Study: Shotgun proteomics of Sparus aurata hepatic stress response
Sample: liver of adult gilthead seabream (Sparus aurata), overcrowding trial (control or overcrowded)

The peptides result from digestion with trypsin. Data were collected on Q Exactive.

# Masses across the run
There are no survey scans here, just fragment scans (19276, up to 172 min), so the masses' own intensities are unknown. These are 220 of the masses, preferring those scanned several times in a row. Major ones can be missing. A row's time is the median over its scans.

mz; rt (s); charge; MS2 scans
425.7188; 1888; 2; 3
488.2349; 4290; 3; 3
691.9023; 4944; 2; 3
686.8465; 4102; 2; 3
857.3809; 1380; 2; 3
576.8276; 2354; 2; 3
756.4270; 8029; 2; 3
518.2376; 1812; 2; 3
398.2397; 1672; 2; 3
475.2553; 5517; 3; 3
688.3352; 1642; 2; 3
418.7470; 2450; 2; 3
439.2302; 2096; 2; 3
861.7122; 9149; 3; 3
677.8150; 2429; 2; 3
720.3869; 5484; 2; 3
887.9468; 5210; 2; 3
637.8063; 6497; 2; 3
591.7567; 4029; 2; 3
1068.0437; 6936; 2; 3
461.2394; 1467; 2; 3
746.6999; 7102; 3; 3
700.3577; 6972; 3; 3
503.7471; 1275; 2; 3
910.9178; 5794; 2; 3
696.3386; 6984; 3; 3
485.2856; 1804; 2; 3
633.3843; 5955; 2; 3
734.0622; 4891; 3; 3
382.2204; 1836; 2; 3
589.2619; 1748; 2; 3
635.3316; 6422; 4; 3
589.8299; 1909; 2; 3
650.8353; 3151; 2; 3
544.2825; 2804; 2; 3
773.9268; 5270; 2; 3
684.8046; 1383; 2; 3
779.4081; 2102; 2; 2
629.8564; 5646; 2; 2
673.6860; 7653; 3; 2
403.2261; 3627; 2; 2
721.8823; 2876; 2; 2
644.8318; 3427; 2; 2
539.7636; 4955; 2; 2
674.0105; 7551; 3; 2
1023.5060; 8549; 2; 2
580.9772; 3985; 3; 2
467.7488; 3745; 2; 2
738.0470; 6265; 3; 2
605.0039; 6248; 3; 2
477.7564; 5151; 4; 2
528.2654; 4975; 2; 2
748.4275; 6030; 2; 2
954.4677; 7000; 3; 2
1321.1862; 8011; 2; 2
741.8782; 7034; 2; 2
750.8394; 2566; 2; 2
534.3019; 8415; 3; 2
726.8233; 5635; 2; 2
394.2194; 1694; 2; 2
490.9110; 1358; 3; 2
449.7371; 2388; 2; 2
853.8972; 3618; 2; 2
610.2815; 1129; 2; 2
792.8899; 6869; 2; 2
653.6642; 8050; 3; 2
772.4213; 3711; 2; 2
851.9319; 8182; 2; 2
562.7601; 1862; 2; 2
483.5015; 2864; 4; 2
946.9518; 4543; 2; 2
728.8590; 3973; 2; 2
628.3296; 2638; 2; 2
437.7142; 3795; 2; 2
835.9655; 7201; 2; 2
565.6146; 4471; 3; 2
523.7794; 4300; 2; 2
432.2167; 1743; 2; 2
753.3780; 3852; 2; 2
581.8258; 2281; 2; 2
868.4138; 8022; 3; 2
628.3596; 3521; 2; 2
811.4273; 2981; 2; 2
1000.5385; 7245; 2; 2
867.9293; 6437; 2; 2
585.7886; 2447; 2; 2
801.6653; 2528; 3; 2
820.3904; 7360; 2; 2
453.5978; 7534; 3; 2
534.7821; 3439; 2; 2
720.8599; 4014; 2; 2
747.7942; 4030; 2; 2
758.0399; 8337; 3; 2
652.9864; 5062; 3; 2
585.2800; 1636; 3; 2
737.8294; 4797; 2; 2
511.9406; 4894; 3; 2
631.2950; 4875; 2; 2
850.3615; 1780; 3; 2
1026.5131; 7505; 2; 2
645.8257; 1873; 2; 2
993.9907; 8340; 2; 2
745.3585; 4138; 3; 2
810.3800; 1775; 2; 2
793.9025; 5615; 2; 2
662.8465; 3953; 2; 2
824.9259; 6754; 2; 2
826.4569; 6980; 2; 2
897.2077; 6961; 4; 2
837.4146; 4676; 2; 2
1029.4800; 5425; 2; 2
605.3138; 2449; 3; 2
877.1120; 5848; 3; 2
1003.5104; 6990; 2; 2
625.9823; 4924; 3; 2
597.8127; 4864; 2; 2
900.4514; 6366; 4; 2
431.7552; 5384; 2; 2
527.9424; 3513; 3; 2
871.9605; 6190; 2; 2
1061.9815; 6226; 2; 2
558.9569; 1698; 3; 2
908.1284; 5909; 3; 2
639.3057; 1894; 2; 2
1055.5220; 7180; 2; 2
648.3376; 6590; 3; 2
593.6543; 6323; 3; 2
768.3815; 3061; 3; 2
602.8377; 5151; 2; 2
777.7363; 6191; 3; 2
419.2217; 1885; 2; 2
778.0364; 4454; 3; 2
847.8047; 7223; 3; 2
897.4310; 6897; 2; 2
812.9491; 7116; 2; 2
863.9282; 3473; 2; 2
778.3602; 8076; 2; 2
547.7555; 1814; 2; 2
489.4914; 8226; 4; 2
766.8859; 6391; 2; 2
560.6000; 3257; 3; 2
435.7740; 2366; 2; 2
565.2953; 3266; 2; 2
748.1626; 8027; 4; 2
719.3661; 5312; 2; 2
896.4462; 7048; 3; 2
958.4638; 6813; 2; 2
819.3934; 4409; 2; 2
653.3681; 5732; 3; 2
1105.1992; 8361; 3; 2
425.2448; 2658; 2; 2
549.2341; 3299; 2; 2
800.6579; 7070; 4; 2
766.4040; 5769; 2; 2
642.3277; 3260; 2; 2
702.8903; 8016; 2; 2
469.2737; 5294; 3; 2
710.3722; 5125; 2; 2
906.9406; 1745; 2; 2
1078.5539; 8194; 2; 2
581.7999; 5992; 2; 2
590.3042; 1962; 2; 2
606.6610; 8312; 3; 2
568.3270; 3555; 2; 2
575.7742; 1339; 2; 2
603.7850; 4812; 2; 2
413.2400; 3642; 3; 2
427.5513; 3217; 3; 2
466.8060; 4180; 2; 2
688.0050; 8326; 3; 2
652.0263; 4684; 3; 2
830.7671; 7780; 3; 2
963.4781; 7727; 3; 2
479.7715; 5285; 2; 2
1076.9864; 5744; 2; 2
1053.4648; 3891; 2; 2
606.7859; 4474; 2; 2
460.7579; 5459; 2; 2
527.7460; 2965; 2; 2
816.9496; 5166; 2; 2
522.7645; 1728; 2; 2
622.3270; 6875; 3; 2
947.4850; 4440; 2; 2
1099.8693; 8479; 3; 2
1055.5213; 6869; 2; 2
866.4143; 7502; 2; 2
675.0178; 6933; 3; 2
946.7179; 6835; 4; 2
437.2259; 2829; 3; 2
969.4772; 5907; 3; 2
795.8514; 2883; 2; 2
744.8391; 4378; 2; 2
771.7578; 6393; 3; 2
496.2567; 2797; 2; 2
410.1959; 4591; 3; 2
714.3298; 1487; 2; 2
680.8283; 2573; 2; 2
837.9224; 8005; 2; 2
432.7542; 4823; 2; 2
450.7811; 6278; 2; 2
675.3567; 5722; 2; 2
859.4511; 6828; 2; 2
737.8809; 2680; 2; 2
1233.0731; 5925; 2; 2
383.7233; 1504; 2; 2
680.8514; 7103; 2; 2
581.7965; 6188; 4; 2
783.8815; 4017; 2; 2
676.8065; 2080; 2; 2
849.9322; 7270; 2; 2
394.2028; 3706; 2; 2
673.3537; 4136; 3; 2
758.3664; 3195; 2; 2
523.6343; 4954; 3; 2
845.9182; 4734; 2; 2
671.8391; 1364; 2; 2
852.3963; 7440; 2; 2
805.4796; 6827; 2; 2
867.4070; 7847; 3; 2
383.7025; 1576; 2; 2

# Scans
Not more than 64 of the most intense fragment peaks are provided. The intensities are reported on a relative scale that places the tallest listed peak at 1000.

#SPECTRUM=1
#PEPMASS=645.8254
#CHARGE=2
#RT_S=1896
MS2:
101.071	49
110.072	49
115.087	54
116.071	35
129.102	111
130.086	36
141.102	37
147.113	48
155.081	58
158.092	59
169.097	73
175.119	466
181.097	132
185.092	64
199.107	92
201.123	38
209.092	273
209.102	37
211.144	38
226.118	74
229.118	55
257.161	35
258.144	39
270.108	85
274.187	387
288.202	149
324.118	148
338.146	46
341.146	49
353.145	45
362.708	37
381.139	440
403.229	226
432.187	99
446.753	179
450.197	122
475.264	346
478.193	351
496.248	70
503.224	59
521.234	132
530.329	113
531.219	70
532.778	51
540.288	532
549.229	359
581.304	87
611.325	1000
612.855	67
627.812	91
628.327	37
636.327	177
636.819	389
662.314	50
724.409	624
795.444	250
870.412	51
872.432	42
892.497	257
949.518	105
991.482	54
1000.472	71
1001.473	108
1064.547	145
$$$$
Sequence: EPDGPALAHEVR (prob. 0.99)
Source protein: Methanethiol oxidase (SELENBP1, A0A671U4Y0)
Matched peaks: 110.072 imm(H), 141.102 PA-CO internal, 155.081 GP internal, 158.092 y1-NH3, 169.097 PA internal, 175.119 y1, 199.107 a2, 201.123 EV-CO internal, 209.092 b2-H2O, 209.102 AH internal, 226.118 GPA internal, 229.118 EV internal, 257.161 y2-NH3, 270.108 PDG internal, 274.187 y2, 324.118 b3-H2O, 338.146 AHE internal, 341.146 DGPA internal, 362.708 y6^2+, 381.139 b4-H2O, 403.229 y3, 446.753 y8^2+, 475.264 y9^2+, 478.193 b5-H2O, 532.778 y10^2+, 540.288 y4, 549.229 b6-H2O, 581.304 y11^2+, 611.325 y5, 636.819 precursor-H2O^2+, 662.314 b7-H2O, 724.409 y6, 795.444 y7, 870.412 b9-H2O, 892.497 y8, 949.518 y9, 1064.547 y10

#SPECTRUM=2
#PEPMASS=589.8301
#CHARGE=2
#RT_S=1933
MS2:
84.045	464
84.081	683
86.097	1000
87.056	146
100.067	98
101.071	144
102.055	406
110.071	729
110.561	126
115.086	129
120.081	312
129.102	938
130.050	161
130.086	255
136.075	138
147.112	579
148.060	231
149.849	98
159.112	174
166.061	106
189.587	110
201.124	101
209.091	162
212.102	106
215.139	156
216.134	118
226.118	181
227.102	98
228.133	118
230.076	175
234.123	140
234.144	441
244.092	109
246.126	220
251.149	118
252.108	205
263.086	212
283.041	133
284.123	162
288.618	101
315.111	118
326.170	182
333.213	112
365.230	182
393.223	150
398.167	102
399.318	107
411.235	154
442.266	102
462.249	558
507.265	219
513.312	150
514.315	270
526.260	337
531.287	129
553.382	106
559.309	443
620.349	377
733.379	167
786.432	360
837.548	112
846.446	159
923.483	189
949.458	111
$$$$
Sequence: AALHNLPEVSK (prob. 0.99)
Source protein: Glycine N-methyltransferase (GNMT, A0A671WPK4)
Matched peaks: 84.045 imm(E-H2O), 84.081 imm(K-NH3), 86.097 imm(L/I), 87.056 imm(N), 102.055 imm(E), 110.071 imm(H), 115.086 a2, 129.102 y1-H2O, 130.086 y1-NH3, 147.112 y1, 216.134 y2-H2O, 234.144 y2, 326.170 PEV internal, 333.213 y3, 365.230 a4, 393.223 b4, 507.265 b5, 559.309 y5, 620.349 b6, 786.432 y7, 846.446 b8, 923.483 y8

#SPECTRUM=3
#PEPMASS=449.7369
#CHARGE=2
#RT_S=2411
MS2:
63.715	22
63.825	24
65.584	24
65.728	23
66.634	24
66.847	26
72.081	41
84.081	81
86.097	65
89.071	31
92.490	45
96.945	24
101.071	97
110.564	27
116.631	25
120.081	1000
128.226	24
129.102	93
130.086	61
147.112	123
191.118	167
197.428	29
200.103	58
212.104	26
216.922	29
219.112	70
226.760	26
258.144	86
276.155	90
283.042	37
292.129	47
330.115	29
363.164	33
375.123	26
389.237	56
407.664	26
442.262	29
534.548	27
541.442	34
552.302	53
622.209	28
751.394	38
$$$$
Sequence: FAQYLEK (prob. 0.99)
Source protein: Alpha-1,4 glucan phosphorylase (PYGL, A0A671WEA0)
Matched peaks: 84.081 imm(K-NH3), 86.097 imm(L/I), 101.071 imm(Q), 120.081 imm(F), 129.102 y1-H2O, 130.086 y1-NH3, 147.112 y1, 191.118 a2, 200.103 AQ internal, 219.112 b2, 258.144 y2-H2O, 276.155 y2, 292.129 QY internal, 363.164 AQY internal, 389.237 y3, 552.302 y4, 751.394 y6

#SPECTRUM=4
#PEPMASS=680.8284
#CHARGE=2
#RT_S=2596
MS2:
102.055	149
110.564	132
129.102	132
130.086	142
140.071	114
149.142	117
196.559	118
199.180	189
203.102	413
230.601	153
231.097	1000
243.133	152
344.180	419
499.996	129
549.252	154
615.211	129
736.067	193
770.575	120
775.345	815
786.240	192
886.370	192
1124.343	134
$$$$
Sequence: TELIEPEADESK (prob. 0.90)
Source protein: SERPINE1 mRNA binding protein 1a (SERBP1, A0A671W122)
Matched peaks: 102.055 imm(E), 129.102 y1-H2O, 130.086 y1-NH3, 203.102 a2, 231.097 b2, 243.133 EL internal, 344.180 b3, 549.252 y5, 775.345 y7, 886.370 y8-H2O

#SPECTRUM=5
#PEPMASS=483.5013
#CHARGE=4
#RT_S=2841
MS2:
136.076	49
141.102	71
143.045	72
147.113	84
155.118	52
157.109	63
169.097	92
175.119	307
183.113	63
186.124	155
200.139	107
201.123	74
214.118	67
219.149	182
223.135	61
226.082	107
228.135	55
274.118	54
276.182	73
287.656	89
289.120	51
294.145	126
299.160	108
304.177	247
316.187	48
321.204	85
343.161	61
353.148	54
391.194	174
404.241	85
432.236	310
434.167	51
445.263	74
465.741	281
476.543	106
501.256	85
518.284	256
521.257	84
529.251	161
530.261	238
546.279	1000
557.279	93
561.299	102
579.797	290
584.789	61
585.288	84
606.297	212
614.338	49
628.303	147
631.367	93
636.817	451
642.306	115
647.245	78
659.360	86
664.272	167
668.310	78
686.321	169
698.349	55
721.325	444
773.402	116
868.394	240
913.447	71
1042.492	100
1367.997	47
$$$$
Sequence: RFQNINVENIEENRR (prob. 0.99)
Source protein: Fructose-bisphosphate aldolase B (aldob, P53447)
Matched peaks: 157.109 y1-H2O, 175.119 y1, 186.124 NV-CO internal, 200.139 NI-CO internal, 214.118 NV internal, 223.135 y3^2+, 228.135 NI internal, 276.182 a2, 287.656 y4^2+, 304.177 b2, 343.161 NVE internal, 404.241 a3, 432.236 b3, 445.263 y3, 465.741 y7^2+, 501.256 b8^2+, 518.284 a4, 521.257 y8-H2O^2+, 529.251 b4-NH3, 530.261 y8^2+, 546.279 b4, 557.279 y4-NH3, 579.797 y9^2+, 628.303 y10-NH3^2+, 631.367 a5, 636.817 y10^2+, 659.360 b5, 686.321 y5-NH3, 773.402 b6, 913.447 y7-NH3, 1042.492 y8-NH3

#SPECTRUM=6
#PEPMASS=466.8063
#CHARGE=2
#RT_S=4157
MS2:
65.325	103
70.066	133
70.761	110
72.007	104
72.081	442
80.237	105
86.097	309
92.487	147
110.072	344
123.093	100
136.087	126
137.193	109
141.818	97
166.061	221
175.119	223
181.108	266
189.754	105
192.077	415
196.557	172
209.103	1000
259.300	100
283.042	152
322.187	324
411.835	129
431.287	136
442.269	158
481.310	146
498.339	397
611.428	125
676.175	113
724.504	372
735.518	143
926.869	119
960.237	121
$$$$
Sequence: AHLLPLLR (prob. 0.99)
Source protein: Pterin-4-alpha-carbinolamine dehydratase (PCBD1, A0A671XME6)
Matched peaks: 70.066 imm(P), 86.097 imm(L/I), 110.072 imm(H), 175.119 y1, 181.108 a2, 209.103 b2, 322.187 b3, 431.287 y7^2+, 481.310 y4-NH3, 498.339 y4, 611.428 y5, 724.504 y6

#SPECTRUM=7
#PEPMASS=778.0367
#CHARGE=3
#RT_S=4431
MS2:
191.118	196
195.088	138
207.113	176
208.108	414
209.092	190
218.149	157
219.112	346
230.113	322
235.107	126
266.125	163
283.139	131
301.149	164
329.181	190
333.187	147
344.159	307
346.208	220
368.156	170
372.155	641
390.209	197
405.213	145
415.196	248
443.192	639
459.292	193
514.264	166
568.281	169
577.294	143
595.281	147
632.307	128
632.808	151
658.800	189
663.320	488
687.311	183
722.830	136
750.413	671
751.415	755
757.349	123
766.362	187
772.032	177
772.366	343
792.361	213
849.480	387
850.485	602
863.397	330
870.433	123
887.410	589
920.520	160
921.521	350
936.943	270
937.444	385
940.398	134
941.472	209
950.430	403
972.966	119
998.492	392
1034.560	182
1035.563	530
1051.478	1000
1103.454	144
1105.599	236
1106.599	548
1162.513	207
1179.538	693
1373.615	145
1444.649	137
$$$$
Sequence: QPYAVSELAGHQTSAESWGTGR (prob. 0.99)
Source protein: Ribosomal protein L4 (RPL4, A0A671VF19)
Matched peaks: 195.088 GH internal, 207.113 YA-CO internal, 208.108 b2-H2O, 209.092 b2-NH3, 230.113 QT internal, 235.107 YA internal, 266.125 HQ internal, 333.187 y3, 372.155 b3-NH3, 390.209 y4, 443.192 b4-NH3, 568.281 b11-H2O^2+, 632.307 b12-H2O^2+, 632.808 b12-H2O^2+ isotope, 658.800 y12^2+, 663.320 y6, 687.311 y13^2+, 722.830 y14^2+, 757.349 b7-H2O, 772.032 precursor-H2O^3+, 772.366 precursor-NH3^3+, 792.361 y7, 863.397 y8, 870.433 b8-H2O, 887.410 y17^2+, 936.943 y18^2+, 937.444 y18^2+ isotope, 941.472 b9-H2O, 950.430 y9, 998.492 b10-H2O, 1051.478 y10, 1162.513 y11-NH3, 1179.538 y11, 1373.615 y13, 1444.649 y14

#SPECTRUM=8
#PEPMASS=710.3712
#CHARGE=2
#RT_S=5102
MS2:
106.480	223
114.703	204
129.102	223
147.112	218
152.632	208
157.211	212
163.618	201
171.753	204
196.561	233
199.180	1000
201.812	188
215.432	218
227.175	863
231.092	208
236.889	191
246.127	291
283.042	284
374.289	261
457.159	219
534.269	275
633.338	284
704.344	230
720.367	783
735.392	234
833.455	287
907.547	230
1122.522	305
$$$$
Sequence: LLAEC[+57.0215]ISVC[+57.0215]VGAK (prob. 0.99)
Source protein: Ba1 globin, like (HBE1, A0A671UR14)
Matched peaks: 129.102 y1-H2O, 147.112 y1, 199.180 a2, 227.175 b2, 534.269 y5, 633.338 y6, 720.367 y7, 833.455 y8, 1122.522 y10

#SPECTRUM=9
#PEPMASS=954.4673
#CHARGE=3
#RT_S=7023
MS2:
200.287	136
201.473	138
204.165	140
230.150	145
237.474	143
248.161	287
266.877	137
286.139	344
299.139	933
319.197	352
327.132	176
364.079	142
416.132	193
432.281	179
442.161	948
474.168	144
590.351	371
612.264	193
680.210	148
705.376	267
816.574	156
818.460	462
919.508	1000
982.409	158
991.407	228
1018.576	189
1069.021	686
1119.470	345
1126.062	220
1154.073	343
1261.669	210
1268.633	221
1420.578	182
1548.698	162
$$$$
Sequence: YYDLGLPYRDQTDDQVTIDSALATK (prob. 0.99)
Source protein: isocitrate dehydrogenase (NADP(+)) (IDH2, A0A671WT70)
Matched peaks: 230.150 y2-H2O, 248.161 y2, 286.139 DLG internal, 299.139 a2, 319.197 y3, 327.132 b2, 432.281 y4, 442.161 b3, 590.351 y6, 612.264 b5, 705.376 y7, 818.460 y8, 919.508 y9, 1018.576 y10, 1069.021 y19^2+, 1154.073 y21^2+, 1261.669 y12

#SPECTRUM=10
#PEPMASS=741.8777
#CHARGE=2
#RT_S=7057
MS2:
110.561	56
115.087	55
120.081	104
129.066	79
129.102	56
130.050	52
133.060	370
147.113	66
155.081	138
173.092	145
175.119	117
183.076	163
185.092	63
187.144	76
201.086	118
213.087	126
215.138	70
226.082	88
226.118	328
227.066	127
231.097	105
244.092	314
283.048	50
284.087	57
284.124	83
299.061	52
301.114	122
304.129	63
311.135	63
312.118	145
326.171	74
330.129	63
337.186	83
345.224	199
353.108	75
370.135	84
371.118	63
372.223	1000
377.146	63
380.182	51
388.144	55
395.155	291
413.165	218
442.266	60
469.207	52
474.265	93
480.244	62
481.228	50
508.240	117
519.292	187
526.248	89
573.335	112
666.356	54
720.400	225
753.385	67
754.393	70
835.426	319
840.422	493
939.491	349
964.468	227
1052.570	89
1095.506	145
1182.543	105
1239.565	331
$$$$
Sequence: EAETLVSSFFPQK (prob. 0.99)
Source protein: Proteasome activator complex subunit 1 (PSME1, A0A671VJZ2)
Matched peaks: 120.081 imm(F), 129.102 y1-H2O, 147.113 y1, 173.092 a2, 183.076 b2-H2O, 201.086 b2, 312.118 b3-H2O, 330.129 b3, 372.223 y3, 413.165 b4-H2O, 469.207 SSFF internal, 519.292 y4, 526.248 b5-H2O, 666.356 y5, 753.385 y6, 840.422 y7, 939.491 y8, 964.468 b9, 1052.570 y9
Likely co-fragmented peptide: DQGSMEDFVEGLR, 2+, precursor 741.83. Ions: 175.119 y1, 244.092 b2, 301.114 b3, 345.224 y3, 388.144 b4, 474.265 y4, 573.335 y5, 720.400 y6, 835.426 y7, 1095.506 y9, 1182.543 y10, 1239.565 y11

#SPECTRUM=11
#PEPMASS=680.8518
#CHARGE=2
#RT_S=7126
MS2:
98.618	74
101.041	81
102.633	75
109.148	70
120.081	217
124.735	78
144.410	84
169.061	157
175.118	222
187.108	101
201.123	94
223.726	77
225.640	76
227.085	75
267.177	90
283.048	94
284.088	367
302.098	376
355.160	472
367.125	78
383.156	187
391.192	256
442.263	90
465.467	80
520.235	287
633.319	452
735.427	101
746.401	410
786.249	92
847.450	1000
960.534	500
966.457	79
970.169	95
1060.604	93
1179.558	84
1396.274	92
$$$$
Sequence: EGDVLTLLESER (prob. 0.99)
Source protein: Small ribosomal subunit protein eS28 (RPS28, A0A671TY77)
Matched peaks: 169.061 b2-H2O, 175.118 y1, 284.088 b3-H2O, 302.098 b3, 383.156 b4-H2O, 391.192 y3, 520.235 y4, 633.319 y5, 746.401 y6, 847.450 y7, 960.534 y8

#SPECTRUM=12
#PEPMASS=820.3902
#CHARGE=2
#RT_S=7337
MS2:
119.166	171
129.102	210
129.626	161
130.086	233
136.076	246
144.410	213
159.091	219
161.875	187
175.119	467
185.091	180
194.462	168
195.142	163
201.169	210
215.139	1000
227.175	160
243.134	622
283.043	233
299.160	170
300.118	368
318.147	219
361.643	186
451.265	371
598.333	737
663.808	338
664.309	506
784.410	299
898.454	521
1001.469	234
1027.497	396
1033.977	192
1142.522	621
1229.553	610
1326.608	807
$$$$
Sequence: ELAPSDENWFYIR (prob. 0.99)
Source protein: Small ribosomal subunit protein eS19 (rps19, A0A671WK83)
Matched peaks: 136.076 imm(Y), 159.091 imm(W), 175.119 y1, 185.091 PS internal, 215.139 a2, 243.134 b2, 300.118 PSD internal, 451.265 y3, 598.333 y4, 663.808 y10^2+, 664.309 y10^2+ isotope, 784.410 y5, 898.454 y6, 1027.497 y7, 1142.522 y8, 1229.553 y9, 1326.608 y10

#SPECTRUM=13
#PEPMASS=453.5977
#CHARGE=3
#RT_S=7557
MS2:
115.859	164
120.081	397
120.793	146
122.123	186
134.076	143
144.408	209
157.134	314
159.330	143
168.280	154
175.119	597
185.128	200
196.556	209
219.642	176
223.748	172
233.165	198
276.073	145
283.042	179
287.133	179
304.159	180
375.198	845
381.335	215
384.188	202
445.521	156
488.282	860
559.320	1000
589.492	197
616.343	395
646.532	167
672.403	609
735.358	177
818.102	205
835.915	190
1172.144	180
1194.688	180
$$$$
Sequence: FLQNLALALAER (prob. 0.99)
Source protein: Alpha-2 globin (Q19LH2)
Matched peaks: 120.081 imm(F), 157.134 LA-CO internal, 175.119 y1, 185.128 LA internal, 233.165 a2, 287.133 y2-NH3, 304.159 y2, 375.198 y3, 488.282 y4, 559.320 y5, 616.343 b5, 672.403 y6, 1194.688 y11-NH3

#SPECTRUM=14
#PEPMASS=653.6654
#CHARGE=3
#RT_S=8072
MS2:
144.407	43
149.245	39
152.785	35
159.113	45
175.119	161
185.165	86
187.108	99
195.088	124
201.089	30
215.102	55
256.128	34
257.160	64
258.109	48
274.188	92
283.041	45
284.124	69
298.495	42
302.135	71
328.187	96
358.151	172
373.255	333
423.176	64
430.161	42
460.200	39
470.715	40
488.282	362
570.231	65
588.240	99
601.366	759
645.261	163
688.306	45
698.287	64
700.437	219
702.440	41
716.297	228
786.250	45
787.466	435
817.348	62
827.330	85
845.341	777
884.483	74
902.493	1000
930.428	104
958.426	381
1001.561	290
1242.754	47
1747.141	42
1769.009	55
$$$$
Sequence: GHYTEGAELVDSVLDVVR (prob. 0.99)
Source protein: Tubulin beta chain (A0A671YHJ9)
Matched peaks: 159.113 SV-CO internal, 175.119 y1, 187.108 SV internal, 195.088 b2, 201.089 AE internal, 215.102 VD internal, 257.160 y2-NH3, 258.109 EGA internal, 274.188 y2, 284.124 VDS-H2O internal, 302.135 VDS internal, 328.187 LVD internal, 358.151 b3, 373.255 y3, 423.176 b8^2+, 470.715 b9-H2O^2+, 488.282 y4, 570.231 b5-H2O, 588.240 b5, 601.366 y5, 645.261 b6, 688.306 a7, 698.287 b7-H2O, 700.437 y6, 716.297 b7, 787.466 y7, 817.348 a8, 827.330 b8-H2O, 845.341 b8, 884.483 y8-H2O, 902.493 y8, 930.428 a9, 958.426 b9, 1001.561 y9

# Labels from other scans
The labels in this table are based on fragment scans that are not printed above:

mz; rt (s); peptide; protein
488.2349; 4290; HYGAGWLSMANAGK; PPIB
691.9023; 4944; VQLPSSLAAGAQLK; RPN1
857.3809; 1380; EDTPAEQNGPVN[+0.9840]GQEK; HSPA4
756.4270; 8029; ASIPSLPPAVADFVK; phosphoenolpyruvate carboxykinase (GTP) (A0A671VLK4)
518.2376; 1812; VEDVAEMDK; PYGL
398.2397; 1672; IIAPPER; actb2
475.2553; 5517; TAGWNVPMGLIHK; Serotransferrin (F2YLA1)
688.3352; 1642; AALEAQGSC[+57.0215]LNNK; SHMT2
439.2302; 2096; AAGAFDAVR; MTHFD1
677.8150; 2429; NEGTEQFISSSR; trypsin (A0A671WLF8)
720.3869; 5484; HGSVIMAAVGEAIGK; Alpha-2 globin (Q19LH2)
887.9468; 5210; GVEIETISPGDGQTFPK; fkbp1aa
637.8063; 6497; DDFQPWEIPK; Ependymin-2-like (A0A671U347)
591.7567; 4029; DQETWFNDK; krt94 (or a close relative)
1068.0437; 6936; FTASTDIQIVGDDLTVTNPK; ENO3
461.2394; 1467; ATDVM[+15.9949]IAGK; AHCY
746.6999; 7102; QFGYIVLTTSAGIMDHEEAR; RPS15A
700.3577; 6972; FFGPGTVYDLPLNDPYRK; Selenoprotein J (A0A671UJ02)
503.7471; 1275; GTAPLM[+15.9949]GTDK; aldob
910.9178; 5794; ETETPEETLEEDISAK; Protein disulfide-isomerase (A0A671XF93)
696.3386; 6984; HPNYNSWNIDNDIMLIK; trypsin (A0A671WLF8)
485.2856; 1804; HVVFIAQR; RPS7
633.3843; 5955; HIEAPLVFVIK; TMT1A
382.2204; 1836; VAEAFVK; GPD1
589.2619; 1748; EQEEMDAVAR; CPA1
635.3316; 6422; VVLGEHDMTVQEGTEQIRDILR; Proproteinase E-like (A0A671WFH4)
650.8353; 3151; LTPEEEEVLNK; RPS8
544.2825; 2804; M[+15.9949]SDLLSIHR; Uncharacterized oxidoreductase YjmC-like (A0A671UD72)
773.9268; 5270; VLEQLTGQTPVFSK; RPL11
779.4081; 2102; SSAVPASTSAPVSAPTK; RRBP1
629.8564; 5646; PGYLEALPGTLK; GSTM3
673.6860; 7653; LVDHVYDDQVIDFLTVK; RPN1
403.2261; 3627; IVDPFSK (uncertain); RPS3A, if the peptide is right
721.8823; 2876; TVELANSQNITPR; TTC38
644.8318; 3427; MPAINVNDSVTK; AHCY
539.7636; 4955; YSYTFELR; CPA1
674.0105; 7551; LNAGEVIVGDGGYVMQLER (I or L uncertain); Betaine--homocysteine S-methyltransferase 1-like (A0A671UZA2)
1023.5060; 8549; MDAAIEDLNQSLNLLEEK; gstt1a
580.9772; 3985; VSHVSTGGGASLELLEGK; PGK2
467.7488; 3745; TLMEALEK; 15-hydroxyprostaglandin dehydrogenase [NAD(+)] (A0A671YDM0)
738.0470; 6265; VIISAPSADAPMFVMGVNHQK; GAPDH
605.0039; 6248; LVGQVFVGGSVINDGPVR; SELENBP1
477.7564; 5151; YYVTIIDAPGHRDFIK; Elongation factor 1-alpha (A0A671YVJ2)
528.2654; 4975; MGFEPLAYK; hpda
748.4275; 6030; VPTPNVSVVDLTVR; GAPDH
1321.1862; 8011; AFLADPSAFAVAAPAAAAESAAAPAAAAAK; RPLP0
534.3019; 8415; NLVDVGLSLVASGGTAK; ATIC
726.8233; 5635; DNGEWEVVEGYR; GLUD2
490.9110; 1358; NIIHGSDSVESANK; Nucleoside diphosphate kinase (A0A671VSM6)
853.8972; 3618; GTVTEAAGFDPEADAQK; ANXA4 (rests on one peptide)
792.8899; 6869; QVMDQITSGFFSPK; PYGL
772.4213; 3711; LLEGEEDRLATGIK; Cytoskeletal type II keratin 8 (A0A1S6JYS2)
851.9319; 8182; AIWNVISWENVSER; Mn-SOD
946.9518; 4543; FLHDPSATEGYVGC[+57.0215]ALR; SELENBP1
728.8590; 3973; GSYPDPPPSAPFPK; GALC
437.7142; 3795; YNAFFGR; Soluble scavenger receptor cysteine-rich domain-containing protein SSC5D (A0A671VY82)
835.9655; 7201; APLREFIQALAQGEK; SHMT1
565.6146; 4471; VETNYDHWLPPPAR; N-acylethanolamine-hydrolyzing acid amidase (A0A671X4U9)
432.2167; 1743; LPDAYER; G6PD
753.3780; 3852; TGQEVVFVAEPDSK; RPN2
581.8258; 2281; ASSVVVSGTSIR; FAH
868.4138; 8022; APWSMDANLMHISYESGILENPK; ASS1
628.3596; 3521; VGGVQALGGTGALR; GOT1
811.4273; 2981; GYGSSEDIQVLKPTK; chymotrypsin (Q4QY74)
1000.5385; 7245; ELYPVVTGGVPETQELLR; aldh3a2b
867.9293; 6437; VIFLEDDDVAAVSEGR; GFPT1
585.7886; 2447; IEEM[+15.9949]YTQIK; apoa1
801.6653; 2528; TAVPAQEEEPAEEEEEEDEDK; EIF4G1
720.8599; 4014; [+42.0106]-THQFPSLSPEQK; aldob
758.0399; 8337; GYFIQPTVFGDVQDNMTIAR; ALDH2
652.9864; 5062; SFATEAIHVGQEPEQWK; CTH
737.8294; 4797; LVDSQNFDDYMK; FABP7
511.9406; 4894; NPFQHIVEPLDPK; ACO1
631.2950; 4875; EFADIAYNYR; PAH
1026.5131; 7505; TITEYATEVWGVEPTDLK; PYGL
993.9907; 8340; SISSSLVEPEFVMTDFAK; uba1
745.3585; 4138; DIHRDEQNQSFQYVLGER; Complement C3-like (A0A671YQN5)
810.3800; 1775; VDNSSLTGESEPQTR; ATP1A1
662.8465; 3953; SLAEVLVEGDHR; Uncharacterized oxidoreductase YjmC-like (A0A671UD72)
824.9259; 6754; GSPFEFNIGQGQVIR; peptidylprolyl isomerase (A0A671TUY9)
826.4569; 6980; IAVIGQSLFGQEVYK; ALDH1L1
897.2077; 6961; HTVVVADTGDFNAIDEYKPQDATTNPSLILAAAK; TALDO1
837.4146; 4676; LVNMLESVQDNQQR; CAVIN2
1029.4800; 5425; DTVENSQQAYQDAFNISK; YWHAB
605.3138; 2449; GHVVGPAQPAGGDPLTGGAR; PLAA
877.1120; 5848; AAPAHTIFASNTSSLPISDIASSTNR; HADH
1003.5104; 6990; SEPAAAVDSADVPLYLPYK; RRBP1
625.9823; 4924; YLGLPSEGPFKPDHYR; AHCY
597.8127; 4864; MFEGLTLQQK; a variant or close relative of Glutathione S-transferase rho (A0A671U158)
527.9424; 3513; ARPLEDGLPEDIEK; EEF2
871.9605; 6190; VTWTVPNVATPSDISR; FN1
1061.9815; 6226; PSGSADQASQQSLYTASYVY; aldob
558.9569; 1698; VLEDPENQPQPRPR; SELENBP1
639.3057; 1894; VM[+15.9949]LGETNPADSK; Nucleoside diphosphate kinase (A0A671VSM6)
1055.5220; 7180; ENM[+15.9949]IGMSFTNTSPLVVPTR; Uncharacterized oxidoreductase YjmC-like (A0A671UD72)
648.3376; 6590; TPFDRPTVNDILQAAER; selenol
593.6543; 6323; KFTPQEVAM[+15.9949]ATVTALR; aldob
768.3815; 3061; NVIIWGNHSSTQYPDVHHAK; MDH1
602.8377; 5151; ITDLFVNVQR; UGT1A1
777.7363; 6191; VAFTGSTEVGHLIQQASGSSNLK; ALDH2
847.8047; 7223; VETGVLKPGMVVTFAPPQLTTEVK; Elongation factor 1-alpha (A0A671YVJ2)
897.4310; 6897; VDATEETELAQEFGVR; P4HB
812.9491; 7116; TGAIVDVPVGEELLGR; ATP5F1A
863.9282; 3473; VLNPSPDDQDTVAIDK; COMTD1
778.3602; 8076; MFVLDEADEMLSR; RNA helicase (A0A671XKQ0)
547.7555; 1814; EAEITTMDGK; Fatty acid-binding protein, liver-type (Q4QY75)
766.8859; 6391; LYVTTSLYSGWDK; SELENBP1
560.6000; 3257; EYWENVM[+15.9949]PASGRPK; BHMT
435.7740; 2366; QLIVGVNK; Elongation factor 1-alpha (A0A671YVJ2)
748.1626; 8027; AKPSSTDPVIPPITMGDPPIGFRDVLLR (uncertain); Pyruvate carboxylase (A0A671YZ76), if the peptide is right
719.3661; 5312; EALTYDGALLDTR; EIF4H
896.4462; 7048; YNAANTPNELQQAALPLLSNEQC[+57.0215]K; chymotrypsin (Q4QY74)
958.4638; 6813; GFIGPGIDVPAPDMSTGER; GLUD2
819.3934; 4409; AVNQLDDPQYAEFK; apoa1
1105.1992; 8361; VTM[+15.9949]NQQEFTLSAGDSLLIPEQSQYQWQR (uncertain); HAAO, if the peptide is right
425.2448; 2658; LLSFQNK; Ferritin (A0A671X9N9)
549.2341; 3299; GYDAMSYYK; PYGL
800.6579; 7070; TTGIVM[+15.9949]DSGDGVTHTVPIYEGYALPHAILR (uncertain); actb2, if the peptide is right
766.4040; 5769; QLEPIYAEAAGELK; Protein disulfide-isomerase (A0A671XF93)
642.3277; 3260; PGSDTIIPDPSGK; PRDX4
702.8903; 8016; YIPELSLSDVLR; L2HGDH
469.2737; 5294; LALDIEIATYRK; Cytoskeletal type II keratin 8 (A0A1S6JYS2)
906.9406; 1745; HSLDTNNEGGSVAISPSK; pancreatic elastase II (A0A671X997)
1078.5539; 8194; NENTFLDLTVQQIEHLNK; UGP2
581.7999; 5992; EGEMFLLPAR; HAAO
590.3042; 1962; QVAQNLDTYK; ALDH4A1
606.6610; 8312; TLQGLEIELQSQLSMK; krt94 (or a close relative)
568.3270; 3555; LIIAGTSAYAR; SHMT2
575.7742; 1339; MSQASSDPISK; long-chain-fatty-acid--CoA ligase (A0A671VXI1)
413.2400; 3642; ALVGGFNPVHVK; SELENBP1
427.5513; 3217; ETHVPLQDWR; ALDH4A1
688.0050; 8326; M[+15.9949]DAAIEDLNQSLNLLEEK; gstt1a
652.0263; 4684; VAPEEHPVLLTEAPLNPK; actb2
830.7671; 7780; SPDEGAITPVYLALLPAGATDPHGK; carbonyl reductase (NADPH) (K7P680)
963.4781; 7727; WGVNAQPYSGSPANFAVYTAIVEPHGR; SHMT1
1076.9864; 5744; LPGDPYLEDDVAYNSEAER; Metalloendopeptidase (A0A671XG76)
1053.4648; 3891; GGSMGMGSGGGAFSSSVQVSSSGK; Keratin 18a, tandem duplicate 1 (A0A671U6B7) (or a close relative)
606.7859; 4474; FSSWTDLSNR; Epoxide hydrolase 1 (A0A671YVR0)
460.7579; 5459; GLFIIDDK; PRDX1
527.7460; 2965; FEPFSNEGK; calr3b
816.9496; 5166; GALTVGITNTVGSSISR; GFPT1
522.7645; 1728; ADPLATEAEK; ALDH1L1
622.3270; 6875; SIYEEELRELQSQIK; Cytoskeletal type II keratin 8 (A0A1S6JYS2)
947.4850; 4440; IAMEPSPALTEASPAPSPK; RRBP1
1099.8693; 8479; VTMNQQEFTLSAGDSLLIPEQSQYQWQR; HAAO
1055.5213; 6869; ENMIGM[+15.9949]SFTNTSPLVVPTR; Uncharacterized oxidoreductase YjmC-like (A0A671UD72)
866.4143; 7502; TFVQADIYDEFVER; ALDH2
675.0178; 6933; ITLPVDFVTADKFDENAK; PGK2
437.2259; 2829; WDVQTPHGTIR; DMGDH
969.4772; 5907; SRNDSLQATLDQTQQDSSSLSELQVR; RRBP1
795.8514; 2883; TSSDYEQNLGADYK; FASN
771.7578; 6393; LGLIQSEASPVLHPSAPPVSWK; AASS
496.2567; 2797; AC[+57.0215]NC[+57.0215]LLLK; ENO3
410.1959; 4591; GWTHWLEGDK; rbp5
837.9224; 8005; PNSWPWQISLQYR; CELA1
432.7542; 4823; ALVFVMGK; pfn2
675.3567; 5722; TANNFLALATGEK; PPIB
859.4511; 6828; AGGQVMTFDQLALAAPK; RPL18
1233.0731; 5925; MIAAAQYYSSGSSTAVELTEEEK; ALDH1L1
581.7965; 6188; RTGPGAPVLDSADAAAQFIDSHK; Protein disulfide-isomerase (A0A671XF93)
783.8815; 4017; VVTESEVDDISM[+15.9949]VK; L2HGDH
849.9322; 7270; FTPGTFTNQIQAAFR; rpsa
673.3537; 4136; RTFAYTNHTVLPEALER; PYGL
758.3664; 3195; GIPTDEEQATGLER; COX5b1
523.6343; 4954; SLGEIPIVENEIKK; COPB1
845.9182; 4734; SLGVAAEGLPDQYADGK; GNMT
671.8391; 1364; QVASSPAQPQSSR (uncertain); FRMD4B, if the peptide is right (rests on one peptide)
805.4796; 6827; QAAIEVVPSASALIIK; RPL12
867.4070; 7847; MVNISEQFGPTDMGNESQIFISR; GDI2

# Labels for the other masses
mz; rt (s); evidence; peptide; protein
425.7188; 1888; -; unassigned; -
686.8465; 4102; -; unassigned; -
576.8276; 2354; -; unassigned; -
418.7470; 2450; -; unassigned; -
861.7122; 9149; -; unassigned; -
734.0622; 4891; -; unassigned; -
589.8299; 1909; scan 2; AALHNLPEVSK; GNMT
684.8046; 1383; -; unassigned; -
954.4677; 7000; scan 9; YYDLGLPYRDQTDDQVTIDSALATK; IDH2
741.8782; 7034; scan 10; EAETLVSSFFPQK; PSME1
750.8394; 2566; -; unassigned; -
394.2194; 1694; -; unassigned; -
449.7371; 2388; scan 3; FAQYLEK; PYGL
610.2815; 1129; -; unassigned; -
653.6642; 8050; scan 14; GHYTEGAELVDSVLDVVR; Tubulin beta chain (A0A671YHJ9)
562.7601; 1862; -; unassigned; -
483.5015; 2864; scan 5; RFQNINVENIEENRR; aldob
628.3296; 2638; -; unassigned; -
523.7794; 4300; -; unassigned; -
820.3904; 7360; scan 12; ELAPSDENWFYIR; rps19
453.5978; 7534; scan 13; FLQNLALALAER; Alpha-2 globin (Q19LH2)
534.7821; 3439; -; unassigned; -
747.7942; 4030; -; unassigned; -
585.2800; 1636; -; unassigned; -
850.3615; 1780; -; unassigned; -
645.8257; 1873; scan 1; EPDGPALAHEVR; SELENBP1
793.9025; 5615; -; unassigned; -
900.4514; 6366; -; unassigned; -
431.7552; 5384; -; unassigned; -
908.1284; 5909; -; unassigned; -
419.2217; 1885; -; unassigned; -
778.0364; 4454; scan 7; QPYAVSELAGHQTSAESWGTGR; RPL4
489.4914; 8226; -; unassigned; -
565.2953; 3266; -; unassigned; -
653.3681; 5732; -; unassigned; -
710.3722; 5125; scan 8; LLAEC[+57.0215]ISVC[+57.0215]VGAK; HBE1
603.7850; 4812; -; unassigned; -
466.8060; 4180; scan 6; AHLLPLLR; PCBD1
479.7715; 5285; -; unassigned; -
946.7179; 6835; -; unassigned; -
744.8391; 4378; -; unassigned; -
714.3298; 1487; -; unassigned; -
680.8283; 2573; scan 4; TELIEPEADESK; SERBP1
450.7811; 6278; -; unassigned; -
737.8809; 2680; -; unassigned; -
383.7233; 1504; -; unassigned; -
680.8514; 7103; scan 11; EGDVLTLLESER; RPS28
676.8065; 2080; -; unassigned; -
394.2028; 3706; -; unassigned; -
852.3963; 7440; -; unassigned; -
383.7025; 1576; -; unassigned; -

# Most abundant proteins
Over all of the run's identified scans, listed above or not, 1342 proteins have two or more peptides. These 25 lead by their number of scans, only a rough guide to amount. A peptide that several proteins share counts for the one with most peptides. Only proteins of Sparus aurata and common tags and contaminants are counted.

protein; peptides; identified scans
Fatty acid-binding protein, liver-type (Q4QY75); 16; 208
Fructose-bisphosphate aldolase B (aldob, P53447); 37; 130
Actin gamma 1 (actb2, A0A671WC55); 23; 121
Ba1 globin, like (HBE1, A0A671UR14); 16; 112
Alpha-1,4 glucan phosphorylase (PYGL, A0A671WEA0); 45; 107
Betaine homocysteine methyltransferase (BHMT, Q1KMD2); 25; 104
Cytoskeletal type II keratin 8 (A0A1S6JYS2); 44; 97
Pyruvate carboxylase (PC, A0A671YZ76); 53; 94
Uncharacterized oxidoreductase YjmC-like (LOC115587339, A0A671UD72); 20; 87
Elongation factor 1-alpha (LOC115578802, A0A671YVJ2); 22; 86
Myosin-9 (MYH9, A0A671YF98); 62; 83
Aldehyde dehydrogenase 1 family member L1 (ALDH1L1, A0A671UEE5); 45; 76
ATP synthase subunit beta (ATP5F1B, A0A671YXY2); 25; 76
Protein disulfide-isomerase (P4HB, A0A671TLY7); 34; 74
Cellular retinoic acid-binding protein 1 (FABP7, A0A671TSV1); 9; 74
Ribosome binding protein 1a (RRBP1, A0A671YV38); 44; 72
Isocitrate dehydrogenase [NADP] (IDH1, A0A671YFF8); 24; 71
phosphoenolpyruvate carboxykinase (GTP) (LOC115570473, A0A671VLK4); 30; 69
Beta-enolase (ENO3, A0A671TWN1); 15; 69
Keratin 15 (krt94, A0A671TYG4); 27; 67
Methanethiol oxidase (SELENBP1, A0A671U4Y0); 26; 67
Cellular retinoic acid-binding protein 1 (H-FABP, M9P0N9); 14; 66
glutathione transferase (gstt1a, A0A671X715); 12; 65
Spectrin alpha chain, non-erythrocytic 1 (SPTAN1, A0A671Y1K4); 57; 64
Glyceraldehyde-3-phosphate dehydrogenase (GAPDH, A0A671WIK2); 17; 61